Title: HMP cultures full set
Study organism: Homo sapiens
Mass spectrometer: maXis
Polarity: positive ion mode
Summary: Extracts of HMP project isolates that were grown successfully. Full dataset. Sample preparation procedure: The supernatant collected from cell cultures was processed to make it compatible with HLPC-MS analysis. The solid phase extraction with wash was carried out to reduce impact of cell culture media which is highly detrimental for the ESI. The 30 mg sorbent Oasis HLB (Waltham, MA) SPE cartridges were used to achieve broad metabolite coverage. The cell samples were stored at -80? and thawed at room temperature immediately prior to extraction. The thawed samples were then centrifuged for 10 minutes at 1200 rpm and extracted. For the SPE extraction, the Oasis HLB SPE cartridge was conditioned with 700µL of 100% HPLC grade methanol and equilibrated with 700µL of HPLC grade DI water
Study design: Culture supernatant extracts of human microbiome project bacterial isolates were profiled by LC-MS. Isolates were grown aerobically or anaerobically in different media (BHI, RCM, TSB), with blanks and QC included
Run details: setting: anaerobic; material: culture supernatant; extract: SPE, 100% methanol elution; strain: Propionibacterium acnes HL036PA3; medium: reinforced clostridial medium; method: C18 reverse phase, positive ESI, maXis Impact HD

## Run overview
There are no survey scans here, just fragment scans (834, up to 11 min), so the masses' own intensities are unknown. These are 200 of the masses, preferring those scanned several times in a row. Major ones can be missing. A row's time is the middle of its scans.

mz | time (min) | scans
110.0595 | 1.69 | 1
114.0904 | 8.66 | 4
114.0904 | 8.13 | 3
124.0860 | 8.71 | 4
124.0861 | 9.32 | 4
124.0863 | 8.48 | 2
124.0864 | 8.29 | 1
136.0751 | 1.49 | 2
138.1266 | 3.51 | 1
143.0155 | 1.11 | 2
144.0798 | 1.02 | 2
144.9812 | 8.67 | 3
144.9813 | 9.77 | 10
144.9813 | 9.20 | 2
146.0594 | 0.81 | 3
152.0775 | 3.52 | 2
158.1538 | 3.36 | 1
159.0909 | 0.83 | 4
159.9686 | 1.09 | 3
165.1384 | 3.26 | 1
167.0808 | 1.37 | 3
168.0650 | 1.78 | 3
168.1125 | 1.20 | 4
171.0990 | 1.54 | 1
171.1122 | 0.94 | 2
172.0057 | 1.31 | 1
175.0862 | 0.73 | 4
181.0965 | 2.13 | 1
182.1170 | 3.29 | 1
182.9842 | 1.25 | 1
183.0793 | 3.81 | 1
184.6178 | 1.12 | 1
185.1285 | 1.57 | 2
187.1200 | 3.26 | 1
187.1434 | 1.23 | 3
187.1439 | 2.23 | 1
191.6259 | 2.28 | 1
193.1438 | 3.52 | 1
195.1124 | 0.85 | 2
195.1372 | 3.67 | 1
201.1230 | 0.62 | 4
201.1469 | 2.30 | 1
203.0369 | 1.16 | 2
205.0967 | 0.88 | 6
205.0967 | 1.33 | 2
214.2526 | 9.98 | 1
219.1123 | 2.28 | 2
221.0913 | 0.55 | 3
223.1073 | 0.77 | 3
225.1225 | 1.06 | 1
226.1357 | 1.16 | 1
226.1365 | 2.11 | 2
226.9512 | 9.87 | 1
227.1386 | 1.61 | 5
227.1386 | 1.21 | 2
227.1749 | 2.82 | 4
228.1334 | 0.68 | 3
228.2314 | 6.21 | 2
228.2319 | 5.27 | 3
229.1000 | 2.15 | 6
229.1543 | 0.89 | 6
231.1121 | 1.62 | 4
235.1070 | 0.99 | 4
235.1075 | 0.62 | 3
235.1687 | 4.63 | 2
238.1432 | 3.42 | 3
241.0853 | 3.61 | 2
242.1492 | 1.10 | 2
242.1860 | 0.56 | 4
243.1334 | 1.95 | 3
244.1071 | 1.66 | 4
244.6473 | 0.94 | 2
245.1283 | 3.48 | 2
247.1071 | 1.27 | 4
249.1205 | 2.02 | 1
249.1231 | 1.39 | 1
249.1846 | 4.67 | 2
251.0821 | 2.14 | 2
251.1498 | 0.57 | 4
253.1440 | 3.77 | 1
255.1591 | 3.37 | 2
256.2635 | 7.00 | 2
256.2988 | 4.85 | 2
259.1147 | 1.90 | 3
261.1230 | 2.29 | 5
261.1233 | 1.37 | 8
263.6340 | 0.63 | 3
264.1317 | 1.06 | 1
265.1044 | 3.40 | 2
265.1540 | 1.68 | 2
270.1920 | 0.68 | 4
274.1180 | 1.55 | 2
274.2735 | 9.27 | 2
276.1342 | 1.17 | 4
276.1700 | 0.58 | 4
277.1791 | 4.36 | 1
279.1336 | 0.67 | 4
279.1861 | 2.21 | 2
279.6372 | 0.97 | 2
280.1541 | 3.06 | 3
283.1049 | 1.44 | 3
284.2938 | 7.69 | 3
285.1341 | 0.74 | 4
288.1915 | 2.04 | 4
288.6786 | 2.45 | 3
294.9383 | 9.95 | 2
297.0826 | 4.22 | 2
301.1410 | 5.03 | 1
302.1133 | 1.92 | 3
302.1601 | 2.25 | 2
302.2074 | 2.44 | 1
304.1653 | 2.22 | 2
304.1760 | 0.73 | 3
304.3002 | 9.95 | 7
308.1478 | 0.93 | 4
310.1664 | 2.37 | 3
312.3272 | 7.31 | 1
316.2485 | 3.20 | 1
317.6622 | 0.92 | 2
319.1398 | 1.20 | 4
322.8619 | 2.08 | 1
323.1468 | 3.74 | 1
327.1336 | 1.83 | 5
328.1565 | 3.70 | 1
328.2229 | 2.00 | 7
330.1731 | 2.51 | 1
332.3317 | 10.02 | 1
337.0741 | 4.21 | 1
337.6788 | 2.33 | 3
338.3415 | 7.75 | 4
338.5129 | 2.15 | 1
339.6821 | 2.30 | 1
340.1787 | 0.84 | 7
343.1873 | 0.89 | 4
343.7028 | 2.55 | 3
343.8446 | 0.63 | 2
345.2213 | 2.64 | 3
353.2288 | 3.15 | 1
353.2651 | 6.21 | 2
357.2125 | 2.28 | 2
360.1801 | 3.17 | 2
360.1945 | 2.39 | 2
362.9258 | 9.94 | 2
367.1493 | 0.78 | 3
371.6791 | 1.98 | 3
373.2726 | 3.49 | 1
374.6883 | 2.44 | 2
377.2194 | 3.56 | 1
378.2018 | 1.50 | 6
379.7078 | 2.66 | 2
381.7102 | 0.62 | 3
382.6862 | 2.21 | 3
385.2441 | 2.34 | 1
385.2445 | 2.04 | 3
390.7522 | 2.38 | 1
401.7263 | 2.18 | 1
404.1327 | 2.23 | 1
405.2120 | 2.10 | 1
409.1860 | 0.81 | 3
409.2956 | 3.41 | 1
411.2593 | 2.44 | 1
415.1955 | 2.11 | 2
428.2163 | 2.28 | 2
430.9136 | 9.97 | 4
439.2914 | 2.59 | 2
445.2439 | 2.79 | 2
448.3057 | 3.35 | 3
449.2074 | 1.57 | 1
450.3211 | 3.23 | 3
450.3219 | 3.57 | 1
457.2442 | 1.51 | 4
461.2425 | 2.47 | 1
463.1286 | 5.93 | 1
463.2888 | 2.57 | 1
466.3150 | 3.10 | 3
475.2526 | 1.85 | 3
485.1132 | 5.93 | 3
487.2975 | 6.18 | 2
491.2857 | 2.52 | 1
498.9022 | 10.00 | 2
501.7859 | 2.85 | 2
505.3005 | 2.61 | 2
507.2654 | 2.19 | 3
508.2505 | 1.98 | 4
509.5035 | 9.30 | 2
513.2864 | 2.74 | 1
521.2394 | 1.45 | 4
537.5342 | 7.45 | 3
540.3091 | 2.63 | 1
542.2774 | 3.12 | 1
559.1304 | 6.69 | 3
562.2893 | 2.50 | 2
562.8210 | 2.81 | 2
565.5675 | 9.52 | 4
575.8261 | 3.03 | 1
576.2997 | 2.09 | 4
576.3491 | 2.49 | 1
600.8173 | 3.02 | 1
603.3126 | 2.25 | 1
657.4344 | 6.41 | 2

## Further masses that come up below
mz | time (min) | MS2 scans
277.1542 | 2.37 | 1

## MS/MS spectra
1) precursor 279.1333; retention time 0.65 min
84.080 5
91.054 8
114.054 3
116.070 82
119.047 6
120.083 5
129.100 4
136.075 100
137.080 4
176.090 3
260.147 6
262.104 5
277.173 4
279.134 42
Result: [M+H]+ of C14H18N2O4. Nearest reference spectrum tyrosyl-proline, NC(Cc1ccc(O)cc1)C(=O)N1CCCC1C(=O)O; the fit is partial, so an isomer is as likely. Compound class: Organic acids and derivatives > Carboxylic acids and derivatives.
Peak formulas, by exact mass:
m/z 279.134 C14H19N2O4+ (precursor)
m/z 136.075 C8H10NO+
m/z 116.070 C5H10NO2+
m/z 114.054 C5H8NO2+
m/z 91.054 C7H7+
m/z 84.080 C5H10N+

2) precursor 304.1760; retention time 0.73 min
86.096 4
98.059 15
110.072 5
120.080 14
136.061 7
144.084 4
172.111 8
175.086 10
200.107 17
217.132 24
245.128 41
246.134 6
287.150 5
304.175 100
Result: Likely N=C(N)NCCCC1NC(=O)C(Cc2ccccc2)NC1=O or a close isomer (C15H21N5O2, [M+H]+). Estimated probability 0.77. Likely class: Carboxylic acids and derivatives.
Peak formulas, by exact mass:
m/z 304.175 C15H22N5O2+ (precursor)
m/z 287.150 C15H19N4O2+
m/z 245.128 C14H17N2O2+
m/z 217.132 C13H17N2O+
m/z 200.107 C13H14NO+
m/z 175.086 C10H11N2O+
m/z 172.111 C12H14N+
m/z 136.061 C5H6N5+
m/z 120.080 C8H10N+
m/z 110.072 C5H8N3+
m/z 98.059 C5H8NO+
m/z 86.096 C5H12N+

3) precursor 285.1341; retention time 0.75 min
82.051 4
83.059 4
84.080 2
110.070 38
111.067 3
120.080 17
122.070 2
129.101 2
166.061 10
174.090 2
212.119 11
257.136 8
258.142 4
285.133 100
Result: Tentatively CYCLO(-HIS-PHE), O=C1NC(Cc2cnc[nH]2)C(=O)NC1Cc1ccccc1 or a related isomer (C15H16N4O2, [M+H]+). Estimated probability 0.68. Likely class: Carboxylic acids and derivatives.
Peak formulas, by exact mass:
m/z 285.133 C15H17N4O2+ (precursor)
m/z 174.090 C11H12NO+
m/z 166.061 C7H8N3O2+
m/z 122.070 C6H8N3+
m/z 120.080 C8H10N+
m/z 111.067 C4H7N4+
m/z 110.070 C5H8N3+
m/z 84.080 C5H10N+
m/z 83.059 C4H7N2+

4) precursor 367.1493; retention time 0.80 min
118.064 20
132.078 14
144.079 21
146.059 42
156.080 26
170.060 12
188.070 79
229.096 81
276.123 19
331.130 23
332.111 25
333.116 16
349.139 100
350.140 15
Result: Likely 1-beta-D-Glucopyranosyl-L-tryptophan, NC(Cc1cn(C2OC(CO)C(O)C(O)C2O)c2ccccc12)C(=O)O or a close isomer (C17H22N2O7, [M+H]+). Estimated probability 0.73.
Peak formulas, by exact mass:
m/z 349.139 C17H21N2O6+
m/z 332.111 C17H18NO6+
m/z 331.130 C17H19N2O5+
m/z 276.123 C15H18NO4+
m/z 229.096 C13H13N2O2+
m/z 188.070 C11H10NO2+
m/z 170.060 C11H8NO+
m/z 156.080 C11H10N+
m/z 146.059 C9H8NO+
m/z 144.079 C10H10N+
Candidates for C17H22N2O7 [M+H]+, with the chance of each:
1-beta-D-Glucopyranosyl-L-tryptophan, NC(Cc1cn(C2OC(CO)C(O)C(O)C2O)c2ccccc12)C(=O)O (10%)
Tryptophan 2-C-mannoside, NC(Cc1c(C2OC(CO)C(O)C(O)C2O)[nH]c2ccccc12)C(=O)O (10%)
not listed (80%)

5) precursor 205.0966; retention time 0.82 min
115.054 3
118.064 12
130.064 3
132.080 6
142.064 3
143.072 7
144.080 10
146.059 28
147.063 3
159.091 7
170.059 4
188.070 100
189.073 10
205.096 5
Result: Putatively Tryptophan (C11H12N2O2, [M+H]+): NC(Cc1c[nH]c2ccccc12)C(=O)O The isomer O=C(O)CNCc1c[nH]c2ccccc12 fits about as well. Belongs to Organoheterocyclic compounds / Indoles and derivatives.
Peak formulas, by exact mass:
m/z 205.096 C11H13N2O2+ (precursor)
m/z 188.070 C11H10NO2+
m/z 170.059 C11H8NO+
m/z 159.091 C10H11N2+
m/z 146.059 C9H8NO+
m/z 144.080 C10H10N+
m/z 142.064 C10H8N+
m/z 132.080 C9H10N+
m/z 130.064 C9H8N+
m/z 118.064 C8H8N+
m/z 115.054 C9H7+

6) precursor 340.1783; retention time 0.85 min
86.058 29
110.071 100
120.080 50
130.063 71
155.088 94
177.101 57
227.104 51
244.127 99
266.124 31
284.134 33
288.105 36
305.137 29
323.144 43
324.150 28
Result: Likely Alogliptin, Cn1c(=O)cc(N2CCCC(N)C2)n(Cc2ccccc2C#N)c1=O or a close isomer (C18H21N5O2, [M+H]+). A better scan would help confirm this. Estimated probability 0.73.
Peak formulas, by exact mass:
m/z 305.137 C18H17N4O+
m/z 227.104 C13H13N3O+•
m/z 120.080 C8H10N+
m/z 110.071 C5H8N3+
Candidates for C18H21N5O2 [M+H]+, with the chance of each:
Alogliptin, Cn1c(=O)cc(N2CCCC(N)C2)n(Cc2ccccc2C#N)c1=O (44%)
not listed (56%)

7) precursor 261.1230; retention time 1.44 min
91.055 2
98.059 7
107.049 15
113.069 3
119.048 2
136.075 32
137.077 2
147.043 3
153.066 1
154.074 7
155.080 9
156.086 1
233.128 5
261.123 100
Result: Formula C14H16N2O3, ion [M+H]+. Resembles cyclo(tyrosyl-prolyl) (O=C1C(Cc2ccc(O)cc2)N=C(O)C2CCCN12) but not peak for peak; possibly an isomer. Compound class: Carboxylic acids and derivatives.
Peak formulas, by exact mass:
m/z 261.123 C14H17N2O3+ (precursor)
m/z 233.128 C13H17N2O2+
m/z 155.080 C7H11N2O2+
m/z 154.074 C7H10N2O2+•
m/z 153.066 C7H9N2O2+
m/z 147.043 C9H7O2+
m/z 136.075 C8H10NO+
m/z 119.048 C8H7O+
m/z 107.049 C7H7O+
m/z 98.059 C5H8NO+
m/z 91.055 C7H7+

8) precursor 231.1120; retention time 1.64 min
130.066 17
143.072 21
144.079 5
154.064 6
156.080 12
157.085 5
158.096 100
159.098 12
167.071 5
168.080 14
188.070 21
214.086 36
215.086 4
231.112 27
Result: Neutral formula C13H14N2O2 ([M+H]+); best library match Tetrahydroharman-3-carboxylic acid, SMILES N1C(C(=O)O)Cc2c([nH]c3ccccc23)C1C. Isomers are not excluded. (Alkaloids and derivatives > Harmala alkaloids).
Peak formulas, by exact mass:
m/z 231.112 C13H15N2O2+ (precursor)
m/z 214.086 C13H12NO2+
m/z 188.070 C11H10NO2+
m/z 168.080 C12H10N+
m/z 158.096 C11H12N+
m/z 156.080 C11H10N+
m/z 154.064 C11H8N+
m/z 143.072 C10H9N+•
m/z 130.066 C9H8N+ indolylmethyl (quinolinium)

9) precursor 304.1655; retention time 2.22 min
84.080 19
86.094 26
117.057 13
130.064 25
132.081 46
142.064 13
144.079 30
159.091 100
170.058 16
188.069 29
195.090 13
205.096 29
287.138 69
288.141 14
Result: Tentatively tryptophylvaline, CC(C)C(NC(=O)C(N)Cc1c[nH]c2ccccc12)C(=O)O or a related isomer (C16H21N3O3, [M+H]+). Estimated probability 0.55. Likely class: Carboxylic acids and derivatives.
Peak formulas, by exact mass:
m/z 287.138 C16H19N2O3+
m/z 205.096 C11H13N2O2+
m/z 195.090 C13H11N2+
m/z 188.069 C11H10NO2+
m/z 159.091 C10H11N2+
m/z 142.064 C10H8N+
m/z 132.081 C9H10N+
m/z 130.064 C9H8N+
m/z 117.057 C8H7N+•
m/z 84.080 C5H10N+

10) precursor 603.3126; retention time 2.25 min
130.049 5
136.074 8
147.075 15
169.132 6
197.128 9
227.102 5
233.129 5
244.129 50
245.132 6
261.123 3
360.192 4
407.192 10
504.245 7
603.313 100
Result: Likely CC(C)C(N)C(=O)N1CCCC1C(=O)NC(Cc1ccc(O)cc1)C(=O)N1CCCC1C(=O)NC(CCC(N)=O)C(=O)O or a close isomer (C29H42N6O8, [M+H]+). Estimated probability 0.76. Likely class: Polypeptides.
Peak formulas, by exact mass:
m/z 603.313 C29H43N6O8+ (precursor)
m/z 504.245 C24H34N5O7+
m/z 407.192 C19H27N4O6+
m/z 261.123 C14H17N2O3+
m/z 244.129 C10H18N3O4+
m/z 233.129 C13H17N2O2+
m/z 197.128 C10H17N2O2+
m/z 169.132 C9H17N2O+
m/z 147.075 C5H11N2O3+
m/z 136.074 C8H10NO+
m/z 130.049 C5H8NO3+

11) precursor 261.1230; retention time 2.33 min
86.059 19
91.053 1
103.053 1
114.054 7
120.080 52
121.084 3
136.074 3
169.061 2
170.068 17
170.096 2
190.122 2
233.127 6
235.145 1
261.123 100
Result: C14H16N2O3, [M+H]+: cyclo(Phe-4-Hyp) or an isomer (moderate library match). O=C1NC(Cc2ccccc2)C(=O)N2CC(O)CC12. Compound class: Carboxylic acids and derivatives.
Peak formulas, by exact mass:
m/z 261.123 C14H17N2O3+ (precursor)
m/z 233.127 C13H17N2O2+
m/z 170.068 C7H10N2O3+•
m/z 120.080 C8H10N+
m/z 114.054 C5H8NO2+
m/z 103.053 C8H7+

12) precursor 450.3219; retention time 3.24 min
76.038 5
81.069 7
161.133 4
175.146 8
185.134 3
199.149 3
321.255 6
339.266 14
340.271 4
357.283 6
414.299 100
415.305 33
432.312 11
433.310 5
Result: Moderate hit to Glycoursodeoxycholic acid, CC(CCC(=O)NCC(=O)O)C1CCC2C3C(O)CC4CC(O)CCC4(C)C3CCC12C; C26H43NO5 as [M+H]+. The formula is firmer than the structure. The spectrum does not separate it from Glycohyodeoxycholic acid (CC(CCC(=O)NCC(=O)O)C1CCC2C3CC(O)C4CC(O)CCC4(C)C3CCC12C). (Lipids and lipid-like molecules > Steroids and steroid derivatives).
Peak formulas, by exact mass:
m/z 432.312 C26H42NO4+
m/z 414.299 C26H40NO3+
m/z 339.266 C24H35O+
m/z 321.255 C24H33+
m/z 76.038 C2H6NO2+

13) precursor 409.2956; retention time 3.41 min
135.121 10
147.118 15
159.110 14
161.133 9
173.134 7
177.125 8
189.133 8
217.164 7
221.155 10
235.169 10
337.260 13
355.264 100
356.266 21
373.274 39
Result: Tentatively Muricholic acid, CC(CCC(=O)O)C1CCC2C3C(O)C(O)C4CC(O)CCC4(C)C3CCC12C or a related isomer (C24H40O5, [M+H]+). Estimated probability 0.55. Likely class: Steroids and steroid derivatives.
Peak formulas, by exact mass:
m/z 373.274 C24H37O3+
m/z 355.264 C24H35O2+
m/z 235.169 C15H23O2+
m/z 161.133 C12H17+

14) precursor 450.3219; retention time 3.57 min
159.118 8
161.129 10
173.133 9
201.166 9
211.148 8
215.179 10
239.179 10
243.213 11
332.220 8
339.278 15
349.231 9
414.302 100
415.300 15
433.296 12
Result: Tentatively glycodeoxycholic acid, CC(CCC(=O)NCC(=O)O)C1CCC2C3CCC4CC(O)CCC4(C)C3CC(O)C12C or a related isomer (C26H43NO5, [M+H]+). Estimated probability 0.55. Likely class: Steroids and steroid derivatives.
Peak formulas, by exact mass:
m/z 433.296 C26H41O5+
m/z 414.302 C26H40NO3+
m/z 332.220 C20H30NO3+
m/z 239.179 C18H23+
m/z 215.179 C16H23+
m/z 211.148 C16H19+
m/z 173.133 C13H17+
Candidates for C26H43NO5 [M+H]+, with the chance of each:
glycodeoxycholic acid, CC(CCC(=O)NCC(=O)O)C1CCC2C3CCC4CC(O)CCC4(C)C3CC(O)C12C (25%)
not listed (75%)

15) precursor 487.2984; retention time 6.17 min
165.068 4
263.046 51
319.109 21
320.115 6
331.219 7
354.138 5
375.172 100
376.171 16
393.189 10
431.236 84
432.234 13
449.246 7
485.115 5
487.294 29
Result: Tentatively CC(C)(C)c1cc2c(c(C(C)(C)C)c1)OP(=O)(O)Oc1c(cc(C(C)(C)C)cc1C(C)(C)C)C2 (C29H43O4P, [M+H]+). Estimated probability 0.53. Likely class: Organic phosphoric acids and derivatives.
Peak formulas, by exact mass:
m/z 487.294 C29H44O4P+ (precursor)
m/z 431.236 C25H36O4P+
m/z 375.172 C21H28O4P+
m/z 319.109 C17H20O4P+
m/z 263.046 C13H12O4P+
m/z 165.068 C6H14O3P+
Candidates for C29H43O4P [M+H]+, with the chance of each:
CC(C)(C)c1cc2c(c(C(C)(C)C)c1)OP(=O)(O)Oc1c(cc(C(C)(C)C)cc1C(C)(C)C)C2 (53%)
COP1(=O)Oc2c(cc(C(C)(C)C)cc2C(C)(C)C)-c2cc(C(C)(C)C)cc(C(C)(C)C)c2O1 (3%)
CC(C)(C)c1cc(C(C)(C)C)c2cc1Cc1cc(c(C(C)(C)C)cc1C(C)(C)C)OP(=O)(O)O2 (3%)
not listed (41%)

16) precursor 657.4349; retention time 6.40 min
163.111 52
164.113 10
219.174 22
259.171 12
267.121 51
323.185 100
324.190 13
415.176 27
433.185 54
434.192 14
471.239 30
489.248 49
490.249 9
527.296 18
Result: Tentatively CC(C)(C)c1cc(CCC(=O)OCC(CO)(CO)COC(=O)CCc2cc(C(C)(C)C)c(O)c(C(C)(C)C)c2)cc(C(C)(C)C)c1O (C39H60O8, [M+H]+). Estimated probability 0.62. Likely class: Benzene and substituted derivatives.
Peak formulas, by exact mass:
m/z 527.296 C31H43O7+
m/z 489.248 C27H37O8+
m/z 471.239 C27H35O7+
m/z 434.192 C23H30O8+•
m/z 433.185 C23H29O8+
m/z 415.176 C23H27O7+
m/z 323.185 C18H27O5+
m/z 267.121 C14H19O5+
m/z 219.174 C15H23O+
m/z 163.111 C11H15O+
Candidates for C39H60O8 [M+H]+, with the chance of each:
CC(C)(C)c1cc(CCC(=O)OCC(CO)(CO)COC(=O)CCc2cc(C(C)(C)C)c(O)c(C(C)(C)C)c2)cc(C(C)(C)C)c1O (62%)
CC(C)(C)c1cc(CCC(=O)OCC(C)(COC(=O)CCc2cc(C(C)(C)C)c(O)c(C(C)(C)C)c2)C(O)O)cc(C(C)(C)C)c1O (7%)
not listed (31%)

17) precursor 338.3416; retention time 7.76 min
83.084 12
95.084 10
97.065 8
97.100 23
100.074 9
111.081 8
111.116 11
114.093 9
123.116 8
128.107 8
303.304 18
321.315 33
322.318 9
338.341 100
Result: Likely the lipid FA 22:1 amide (C22H43NO, [M+H]+). Estimated probability 0.90.
Peak formulas, by exact mass:
m/z 338.341 C22H44NO+ (precursor)
m/z 321.315 C22H41O+
m/z 303.304 C22H39+
m/z 128.107 C7H14NO+
m/z 123.116 C9H15+
m/z 111.116 C8H15+
m/z 111.081 C7H11O+
m/z 97.100 C7H13+
m/z 97.065 C6H9O+
m/z 95.084 C7H11+
m/z 83.084 C6H11+

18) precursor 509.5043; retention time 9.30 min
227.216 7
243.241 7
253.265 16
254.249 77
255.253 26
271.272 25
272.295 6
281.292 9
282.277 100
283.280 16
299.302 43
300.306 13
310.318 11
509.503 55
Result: Likely N-[2-(tetradecanoylamino)ethyl]hexadecanamide, CCCCCCCCCCCCCCCC(=O)NCCNC(=O)CCCCCCCCCCCCC or a close isomer (C32H64N2O2, [M+H]+). Estimated probability 0.75. Likely class: Fatty Acyls.
Peak formulas, by exact mass:
m/z 509.503 C32H65N2O2+ (precursor)
m/z 282.277 C18H36NO+
m/z 272.295 C17H38NO+
m/z 271.272 C16H35N2O+
m/z 254.249 C16H32NO+
m/z 253.265 C16H33N2+
m/z 243.241 C14H31N2O+

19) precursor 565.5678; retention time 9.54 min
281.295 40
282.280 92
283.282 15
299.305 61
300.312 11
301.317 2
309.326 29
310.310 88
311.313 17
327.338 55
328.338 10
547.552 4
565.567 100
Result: Likely N-[2-(hexadecanoylamino)ethyl]octadecanamide, CCCCCCCCCCCCCCCCCC(=O)NCCNC(=O)CCCCCCCCCCCCCCC or a close isomer (C36H72N2O2, [M+H]+). Estimated probability 0.73. Likely class: Fatty Acyls.
Peak formulas, by exact mass:
m/z 565.567 C36H73N2O2+ (precursor)
m/z 547.552 C36H71N2O+
m/z 327.338 C20H43N2O+
m/z 310.310 C20H40NO+
m/z 309.326 C20H41N2+
m/z 299.305 C18H39N2O+
m/z 282.280 C18H36NO+
m/z 281.295 C18H37N2+

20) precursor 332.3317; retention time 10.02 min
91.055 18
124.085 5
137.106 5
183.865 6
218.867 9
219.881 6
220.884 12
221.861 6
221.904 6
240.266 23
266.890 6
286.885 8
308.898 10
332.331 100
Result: Tentatively Benzyl-dimethyl-tetradecylammonium, CCCCCCCCCCCCCC[N+](C)(C)Cc1ccccc1 or a related isomer (C23H42N, [M]+).

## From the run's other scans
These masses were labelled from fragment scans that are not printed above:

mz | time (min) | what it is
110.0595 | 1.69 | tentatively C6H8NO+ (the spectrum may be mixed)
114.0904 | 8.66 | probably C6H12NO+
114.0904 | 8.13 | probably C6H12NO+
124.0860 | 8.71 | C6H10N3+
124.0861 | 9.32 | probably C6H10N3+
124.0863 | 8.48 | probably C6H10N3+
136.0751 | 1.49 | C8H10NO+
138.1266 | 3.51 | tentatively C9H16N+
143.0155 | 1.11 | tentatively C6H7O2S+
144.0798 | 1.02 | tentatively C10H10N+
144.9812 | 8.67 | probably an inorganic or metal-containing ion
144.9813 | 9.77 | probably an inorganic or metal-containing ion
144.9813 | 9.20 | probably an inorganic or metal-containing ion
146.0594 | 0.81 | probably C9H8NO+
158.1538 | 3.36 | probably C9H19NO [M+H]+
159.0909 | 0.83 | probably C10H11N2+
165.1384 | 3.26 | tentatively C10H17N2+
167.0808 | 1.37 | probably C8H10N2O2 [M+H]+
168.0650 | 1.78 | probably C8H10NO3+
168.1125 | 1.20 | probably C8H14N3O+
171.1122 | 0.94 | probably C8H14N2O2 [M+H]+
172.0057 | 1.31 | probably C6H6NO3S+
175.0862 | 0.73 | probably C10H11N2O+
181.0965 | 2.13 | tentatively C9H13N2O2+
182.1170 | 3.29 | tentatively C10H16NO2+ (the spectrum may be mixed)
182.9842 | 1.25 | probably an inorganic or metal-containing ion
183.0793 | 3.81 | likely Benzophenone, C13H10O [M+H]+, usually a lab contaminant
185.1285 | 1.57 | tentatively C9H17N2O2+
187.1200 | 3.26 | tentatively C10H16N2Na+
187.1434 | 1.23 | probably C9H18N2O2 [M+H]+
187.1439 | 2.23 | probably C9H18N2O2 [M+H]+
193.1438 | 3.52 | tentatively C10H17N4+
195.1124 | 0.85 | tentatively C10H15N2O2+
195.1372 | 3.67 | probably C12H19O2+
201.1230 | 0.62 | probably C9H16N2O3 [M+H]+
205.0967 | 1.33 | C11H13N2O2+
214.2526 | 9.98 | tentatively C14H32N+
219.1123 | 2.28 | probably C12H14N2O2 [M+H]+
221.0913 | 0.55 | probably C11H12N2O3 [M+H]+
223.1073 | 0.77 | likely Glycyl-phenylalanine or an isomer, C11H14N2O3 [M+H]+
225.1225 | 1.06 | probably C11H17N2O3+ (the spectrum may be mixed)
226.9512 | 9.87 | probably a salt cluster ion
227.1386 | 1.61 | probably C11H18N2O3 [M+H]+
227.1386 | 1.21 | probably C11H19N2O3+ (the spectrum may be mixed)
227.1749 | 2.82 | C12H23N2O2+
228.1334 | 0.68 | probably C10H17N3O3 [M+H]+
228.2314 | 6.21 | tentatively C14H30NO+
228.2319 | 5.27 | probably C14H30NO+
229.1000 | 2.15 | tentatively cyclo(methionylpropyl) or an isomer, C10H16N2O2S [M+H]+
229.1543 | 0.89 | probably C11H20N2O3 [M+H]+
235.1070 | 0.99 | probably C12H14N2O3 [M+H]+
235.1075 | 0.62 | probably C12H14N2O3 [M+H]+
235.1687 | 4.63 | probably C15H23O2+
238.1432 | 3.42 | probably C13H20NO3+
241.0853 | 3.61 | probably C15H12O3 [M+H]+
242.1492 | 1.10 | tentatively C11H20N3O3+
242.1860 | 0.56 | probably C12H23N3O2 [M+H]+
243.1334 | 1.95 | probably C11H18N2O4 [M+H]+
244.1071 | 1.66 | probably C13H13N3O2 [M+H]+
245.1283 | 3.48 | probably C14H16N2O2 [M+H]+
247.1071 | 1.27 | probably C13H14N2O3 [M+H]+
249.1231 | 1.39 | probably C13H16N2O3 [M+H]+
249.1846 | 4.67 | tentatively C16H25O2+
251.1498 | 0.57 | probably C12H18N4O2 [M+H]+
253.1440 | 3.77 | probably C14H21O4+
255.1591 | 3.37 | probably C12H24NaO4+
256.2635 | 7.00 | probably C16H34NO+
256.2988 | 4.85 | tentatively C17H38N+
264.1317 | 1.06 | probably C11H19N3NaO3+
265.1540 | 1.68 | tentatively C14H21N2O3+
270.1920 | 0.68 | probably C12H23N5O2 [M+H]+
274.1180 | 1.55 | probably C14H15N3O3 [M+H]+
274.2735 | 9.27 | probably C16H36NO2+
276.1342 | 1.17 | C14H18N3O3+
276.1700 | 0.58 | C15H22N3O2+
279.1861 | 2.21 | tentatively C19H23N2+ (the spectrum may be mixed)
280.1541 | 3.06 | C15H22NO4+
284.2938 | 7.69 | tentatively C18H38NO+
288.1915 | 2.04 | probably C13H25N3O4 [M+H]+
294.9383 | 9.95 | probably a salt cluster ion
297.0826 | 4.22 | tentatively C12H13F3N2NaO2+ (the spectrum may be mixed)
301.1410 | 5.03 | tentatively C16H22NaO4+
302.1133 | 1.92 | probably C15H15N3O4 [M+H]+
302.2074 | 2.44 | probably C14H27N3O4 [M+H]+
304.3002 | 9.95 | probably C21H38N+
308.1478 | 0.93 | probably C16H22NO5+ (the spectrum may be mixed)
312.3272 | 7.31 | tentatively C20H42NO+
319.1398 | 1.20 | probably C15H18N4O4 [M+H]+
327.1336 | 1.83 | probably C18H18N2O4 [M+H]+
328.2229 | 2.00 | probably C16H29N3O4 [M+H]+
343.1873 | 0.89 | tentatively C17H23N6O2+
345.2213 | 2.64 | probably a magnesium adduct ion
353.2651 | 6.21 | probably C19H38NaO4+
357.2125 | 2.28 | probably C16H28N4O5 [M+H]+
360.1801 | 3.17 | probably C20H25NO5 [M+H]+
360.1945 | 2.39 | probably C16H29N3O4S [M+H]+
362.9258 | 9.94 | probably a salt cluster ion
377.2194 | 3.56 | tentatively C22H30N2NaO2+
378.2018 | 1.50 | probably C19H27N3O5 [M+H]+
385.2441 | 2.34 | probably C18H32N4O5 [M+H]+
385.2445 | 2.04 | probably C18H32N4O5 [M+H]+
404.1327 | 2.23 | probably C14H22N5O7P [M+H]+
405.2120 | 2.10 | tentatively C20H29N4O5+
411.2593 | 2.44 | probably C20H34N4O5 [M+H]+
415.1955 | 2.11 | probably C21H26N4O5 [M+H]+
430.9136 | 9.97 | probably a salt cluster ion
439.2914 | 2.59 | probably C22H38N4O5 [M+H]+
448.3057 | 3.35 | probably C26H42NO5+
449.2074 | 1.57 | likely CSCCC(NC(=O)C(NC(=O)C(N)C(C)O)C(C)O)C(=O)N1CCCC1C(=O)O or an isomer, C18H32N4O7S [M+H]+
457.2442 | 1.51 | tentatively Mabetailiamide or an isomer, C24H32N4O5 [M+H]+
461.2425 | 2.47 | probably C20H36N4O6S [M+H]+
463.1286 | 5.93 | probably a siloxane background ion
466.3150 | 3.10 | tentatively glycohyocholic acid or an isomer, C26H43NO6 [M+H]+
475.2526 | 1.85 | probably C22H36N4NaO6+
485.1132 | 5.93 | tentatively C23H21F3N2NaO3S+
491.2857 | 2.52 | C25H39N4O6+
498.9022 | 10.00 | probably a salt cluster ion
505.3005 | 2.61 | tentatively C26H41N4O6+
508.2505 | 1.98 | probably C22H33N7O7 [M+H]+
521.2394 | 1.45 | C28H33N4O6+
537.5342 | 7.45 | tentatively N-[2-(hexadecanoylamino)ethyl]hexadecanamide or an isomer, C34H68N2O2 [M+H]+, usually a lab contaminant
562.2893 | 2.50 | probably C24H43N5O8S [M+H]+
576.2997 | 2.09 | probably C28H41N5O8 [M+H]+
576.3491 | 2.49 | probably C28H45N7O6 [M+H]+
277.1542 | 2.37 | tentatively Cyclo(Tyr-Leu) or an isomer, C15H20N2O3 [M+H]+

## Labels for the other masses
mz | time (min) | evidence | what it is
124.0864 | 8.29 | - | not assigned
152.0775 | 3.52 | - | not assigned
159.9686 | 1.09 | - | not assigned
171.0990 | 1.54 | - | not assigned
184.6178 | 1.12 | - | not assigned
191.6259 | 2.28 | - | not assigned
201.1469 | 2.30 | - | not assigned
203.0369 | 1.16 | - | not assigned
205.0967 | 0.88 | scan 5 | putatively Tryptophan or an isomer, C11H12N2O2 [M+H]+
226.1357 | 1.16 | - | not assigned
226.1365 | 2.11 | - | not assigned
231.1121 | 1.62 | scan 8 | putatively Tetrahydroharman-3-carboxylic acid, C13H14N2O2 [M+H]+
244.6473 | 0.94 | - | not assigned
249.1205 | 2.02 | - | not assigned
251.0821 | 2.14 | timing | probably [M+Na]+ of the molecule that gives 229.1000 (tentatively cyclo(methionylpropyl) or an isomer)
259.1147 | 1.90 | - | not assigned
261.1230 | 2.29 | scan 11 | tentatively cyclo(Phe-4-Hyp) or an isomer, C14H16N2O3 [M+H]+
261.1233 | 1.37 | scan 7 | tentatively cyclo(tyrosyl-prolyl) or an isomer, C14H16N2O3 [M+H]+
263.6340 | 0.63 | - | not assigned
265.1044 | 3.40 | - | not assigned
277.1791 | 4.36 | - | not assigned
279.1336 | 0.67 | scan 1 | tentatively tyrosyl-proline or an isomer, C14H18N2O4 [M+H]+
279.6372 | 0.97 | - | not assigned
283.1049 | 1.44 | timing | probably [M+Na]+ of the molecule that gives 261.1233 (tentatively cyclo(tyrosyl-prolyl) or an isomer)
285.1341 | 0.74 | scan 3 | tentatively CYCLO(-HIS-PHE) or an isomer, C15H16N4O2 [M+H]+
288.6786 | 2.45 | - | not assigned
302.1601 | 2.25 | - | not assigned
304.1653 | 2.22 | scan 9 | tentatively tryptophylvaline or an isomer, C16H21N3O3 [M+H]+
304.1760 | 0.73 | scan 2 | likely N=C(N)NCCCC1NC(=O)C(Cc2ccccc2)NC1=O or an isomer, C15H21N5O2 [M+H]+
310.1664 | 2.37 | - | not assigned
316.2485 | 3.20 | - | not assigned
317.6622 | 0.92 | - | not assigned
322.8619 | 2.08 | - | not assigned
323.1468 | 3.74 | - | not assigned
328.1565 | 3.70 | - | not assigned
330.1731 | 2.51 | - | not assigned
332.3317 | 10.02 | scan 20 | tentatively Benzyl-dimethyl-tetradecylammonium or an isomer, C23H42N [M]+, usually a lab contaminant
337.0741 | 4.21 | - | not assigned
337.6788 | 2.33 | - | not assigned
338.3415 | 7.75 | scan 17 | likely FA 22:1 amide, C22H43NO [M+H]+, usually a lab contaminant
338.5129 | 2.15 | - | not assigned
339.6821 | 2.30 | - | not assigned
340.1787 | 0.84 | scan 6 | likely Alogliptin or an isomer, C18H21N5O2 [M+H]+
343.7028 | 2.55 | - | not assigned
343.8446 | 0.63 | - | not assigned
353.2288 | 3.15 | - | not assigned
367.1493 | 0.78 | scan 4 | likely 1-beta-D-Glucopyranosyl-L-tryptophan or an isomer, C17H22N2O7 [M+H]+
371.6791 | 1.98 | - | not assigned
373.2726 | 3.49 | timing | probably [M+H-2H2O]+ of the molecule that gives 409.2956 (tentatively Muricholic acid or an isomer)
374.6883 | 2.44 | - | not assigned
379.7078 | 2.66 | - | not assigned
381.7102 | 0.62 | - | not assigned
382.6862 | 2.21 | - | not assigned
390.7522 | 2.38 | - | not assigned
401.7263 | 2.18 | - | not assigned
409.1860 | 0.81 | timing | probably [2M+H]+ of the molecule that gives 205.0967 (putatively Tryptophan or an isomer)
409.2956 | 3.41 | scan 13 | tentatively Muricholic acid or an isomer, C24H40O5 [M+H]+
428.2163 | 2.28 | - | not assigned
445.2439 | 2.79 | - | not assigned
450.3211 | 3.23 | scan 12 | tentatively Glycoursodeoxycholic acid or an isomer, C26H43NO5 [M+H]+
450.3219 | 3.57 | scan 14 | tentatively glycodeoxycholic acid or an isomer, C26H43NO5 [M+H]+
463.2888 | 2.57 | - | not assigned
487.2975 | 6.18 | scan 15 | tentatively CC(C)(C)c1cc2c(c(C(C)(C)C)c1)OP(=O)(O)Oc1c(cc(C(C)(C)C)cc1C(C)(C)C)C2, C29H43O4P [M+H]+, usually a lab contaminant
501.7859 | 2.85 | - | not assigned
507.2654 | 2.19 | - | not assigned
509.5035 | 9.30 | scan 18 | likely N-[2-(tetradecanoylamino)ethyl]hexadecanamide or an isomer, C32H64N2O2 [M+H]+, usually a lab contaminant
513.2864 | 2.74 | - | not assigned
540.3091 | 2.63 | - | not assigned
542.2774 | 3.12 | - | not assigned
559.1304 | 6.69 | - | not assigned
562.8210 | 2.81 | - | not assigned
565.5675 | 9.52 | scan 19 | likely N-[2-(hexadecanoylamino)ethyl]octadecanamide or an isomer, C36H72N2O2 [M+H]+, usually a lab contaminant
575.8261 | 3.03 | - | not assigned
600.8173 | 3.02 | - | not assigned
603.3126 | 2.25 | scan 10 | likely CC(C)C(N)C(=O)N1CCCC1C(=O)NC(Cc1ccc(O)cc1)C(=O)N1CCCC1C(=O)NC(CCC(N)=O)C(=O)O or an isomer, C29H42N6O8 [M+H]+
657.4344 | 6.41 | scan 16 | tentatively CC(C)(C)c1cc(CCC(=O)OCC(CO)(CO)COC(=O)CCc2cc(C(C)(C)C)c(O)c(C(C)(C)C)c2)cc(C(C)(C)C)c1O, C39H60O8 [M+H]+, usually a lab contaminant

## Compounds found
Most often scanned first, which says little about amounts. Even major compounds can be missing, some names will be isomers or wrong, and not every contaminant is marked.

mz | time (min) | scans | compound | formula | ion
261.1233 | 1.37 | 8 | tentatively cyclo(tyrosyl-prolyl) or an isomer | C14H16N2O3 | [M+H]+
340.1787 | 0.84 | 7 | likely Alogliptin or an isomer | C18H21N5O2 | [M+H]+
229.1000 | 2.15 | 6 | tentatively cyclo(methionylpropyl) or an isomer | C10H16N2O2S | [M+H]+
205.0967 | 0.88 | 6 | putatively Tryptophan or an isomer | C11H12N2O2 | [M+H]+
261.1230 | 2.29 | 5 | tentatively cyclo(Phe-4-Hyp) or an isomer | C14H16N2O3 | [M+H]+
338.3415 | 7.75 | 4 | likely FA 22:1 amide, usually a lab contaminant | C22H43NO | [M+H]+
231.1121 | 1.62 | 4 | putatively Tetrahydroharman-3-carboxylic acid | C13H14N2O2 | [M+H]+
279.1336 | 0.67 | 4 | tentatively tyrosyl-proline or an isomer | C14H18N2O4 | [M+H]+
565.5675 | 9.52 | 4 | likely N-[2-(hexadecanoylamino)ethyl]octadecanamide or an isomer, usually a lab contaminant | C36H72N2O2 | [M+H]+
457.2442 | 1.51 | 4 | tentatively Mabetailiamide or an isomer | C24H32N4O5 | [M+H]+
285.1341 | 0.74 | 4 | tentatively CYCLO(-HIS-PHE) or an isomer | C15H16N4O2 | [M+H]+
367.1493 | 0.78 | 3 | likely 1-beta-D-Glucopyranosyl-L-tryptophan or an isomer | C17H22N2O7 | [M+H]+
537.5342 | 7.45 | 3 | tentatively N-[2-(hexadecanoylamino)ethyl]hexadecanamide or an isomer, usually a lab contaminant | C34H68N2O2 | [M+H]+
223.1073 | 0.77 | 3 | likely Glycyl-phenylalanine or an isomer | C11H14N2O3 | [M+H]+
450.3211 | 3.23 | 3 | tentatively Glycoursodeoxycholic acid or an isomer | C26H43NO5 | [M+H]+
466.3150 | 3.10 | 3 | tentatively glycohyocholic acid or an isomer | C26H43NO6 | [M+H]+
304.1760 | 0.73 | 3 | likely N=C(N)NCCCC1NC(=O)C(Cc2ccccc2)NC1=O or an isomer | C15H21N5O2 | [M+H]+
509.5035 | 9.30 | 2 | likely N-[2-(tetradecanoylamino)ethyl]hexadecanamide or an isomer, usually a lab contaminant | C32H64N2O2 | [M+H]+
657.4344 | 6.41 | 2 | tentatively CC(C)(C)c1cc(CCC(=O)OCC(CO)(CO)COC(=O)CCc2cc(C(C)(C)C)c(O)c(C(C)(C)C)c2)cc(C(C)(C)C)c1O, usually a lab contaminant | C39H60O8 | [M+H]+
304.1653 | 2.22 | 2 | tentatively tryptophylvaline or an isomer | C16H21N3O3 | [M+H]+
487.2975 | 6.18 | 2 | tentatively CC(C)(C)c1cc2c(c(C(C)(C)C)c1)OP(=O)(O)Oc1c(cc(C(C)(C)C)cc1C(C)(C)C)C2, usually a lab contaminant | C29H43O4P | [M+H]+
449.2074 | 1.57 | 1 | likely CSCCC(NC(=O)C(NC(=O)C(N)C(C)O)C(C)O)C(=O)N1CCCC1C(=O)O or an isomer | C18H32N4O7S | [M+H]+
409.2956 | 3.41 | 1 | tentatively Muricholic acid or an isomer | C24H40O5 | [M+H]+
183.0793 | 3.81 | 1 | likely Benzophenone, usually a lab contaminant | C13H10O | [M+H]+
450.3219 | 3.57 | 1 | tentatively glycodeoxycholic acid or an isomer | C26H43NO5 | [M+H]+
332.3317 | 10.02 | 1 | tentatively Benzyl-dimethyl-tetradecylammonium or an isomer, usually a lab contaminant | C23H42N | [M]+
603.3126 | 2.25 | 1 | likely CC(C)C(N)C(=O)N1CCCC1C(=O)NC(Cc1ccc(O)cc1)C(=O)N1CCCC1C(=O)NC(CCC(N)=O)C(=O)O or an isomer | C29H42N6O8 | [M+H]+
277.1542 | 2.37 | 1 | tentatively Cyclo(Tyr-Leu) or an isomer | C15H20N2O3 | [M+H]+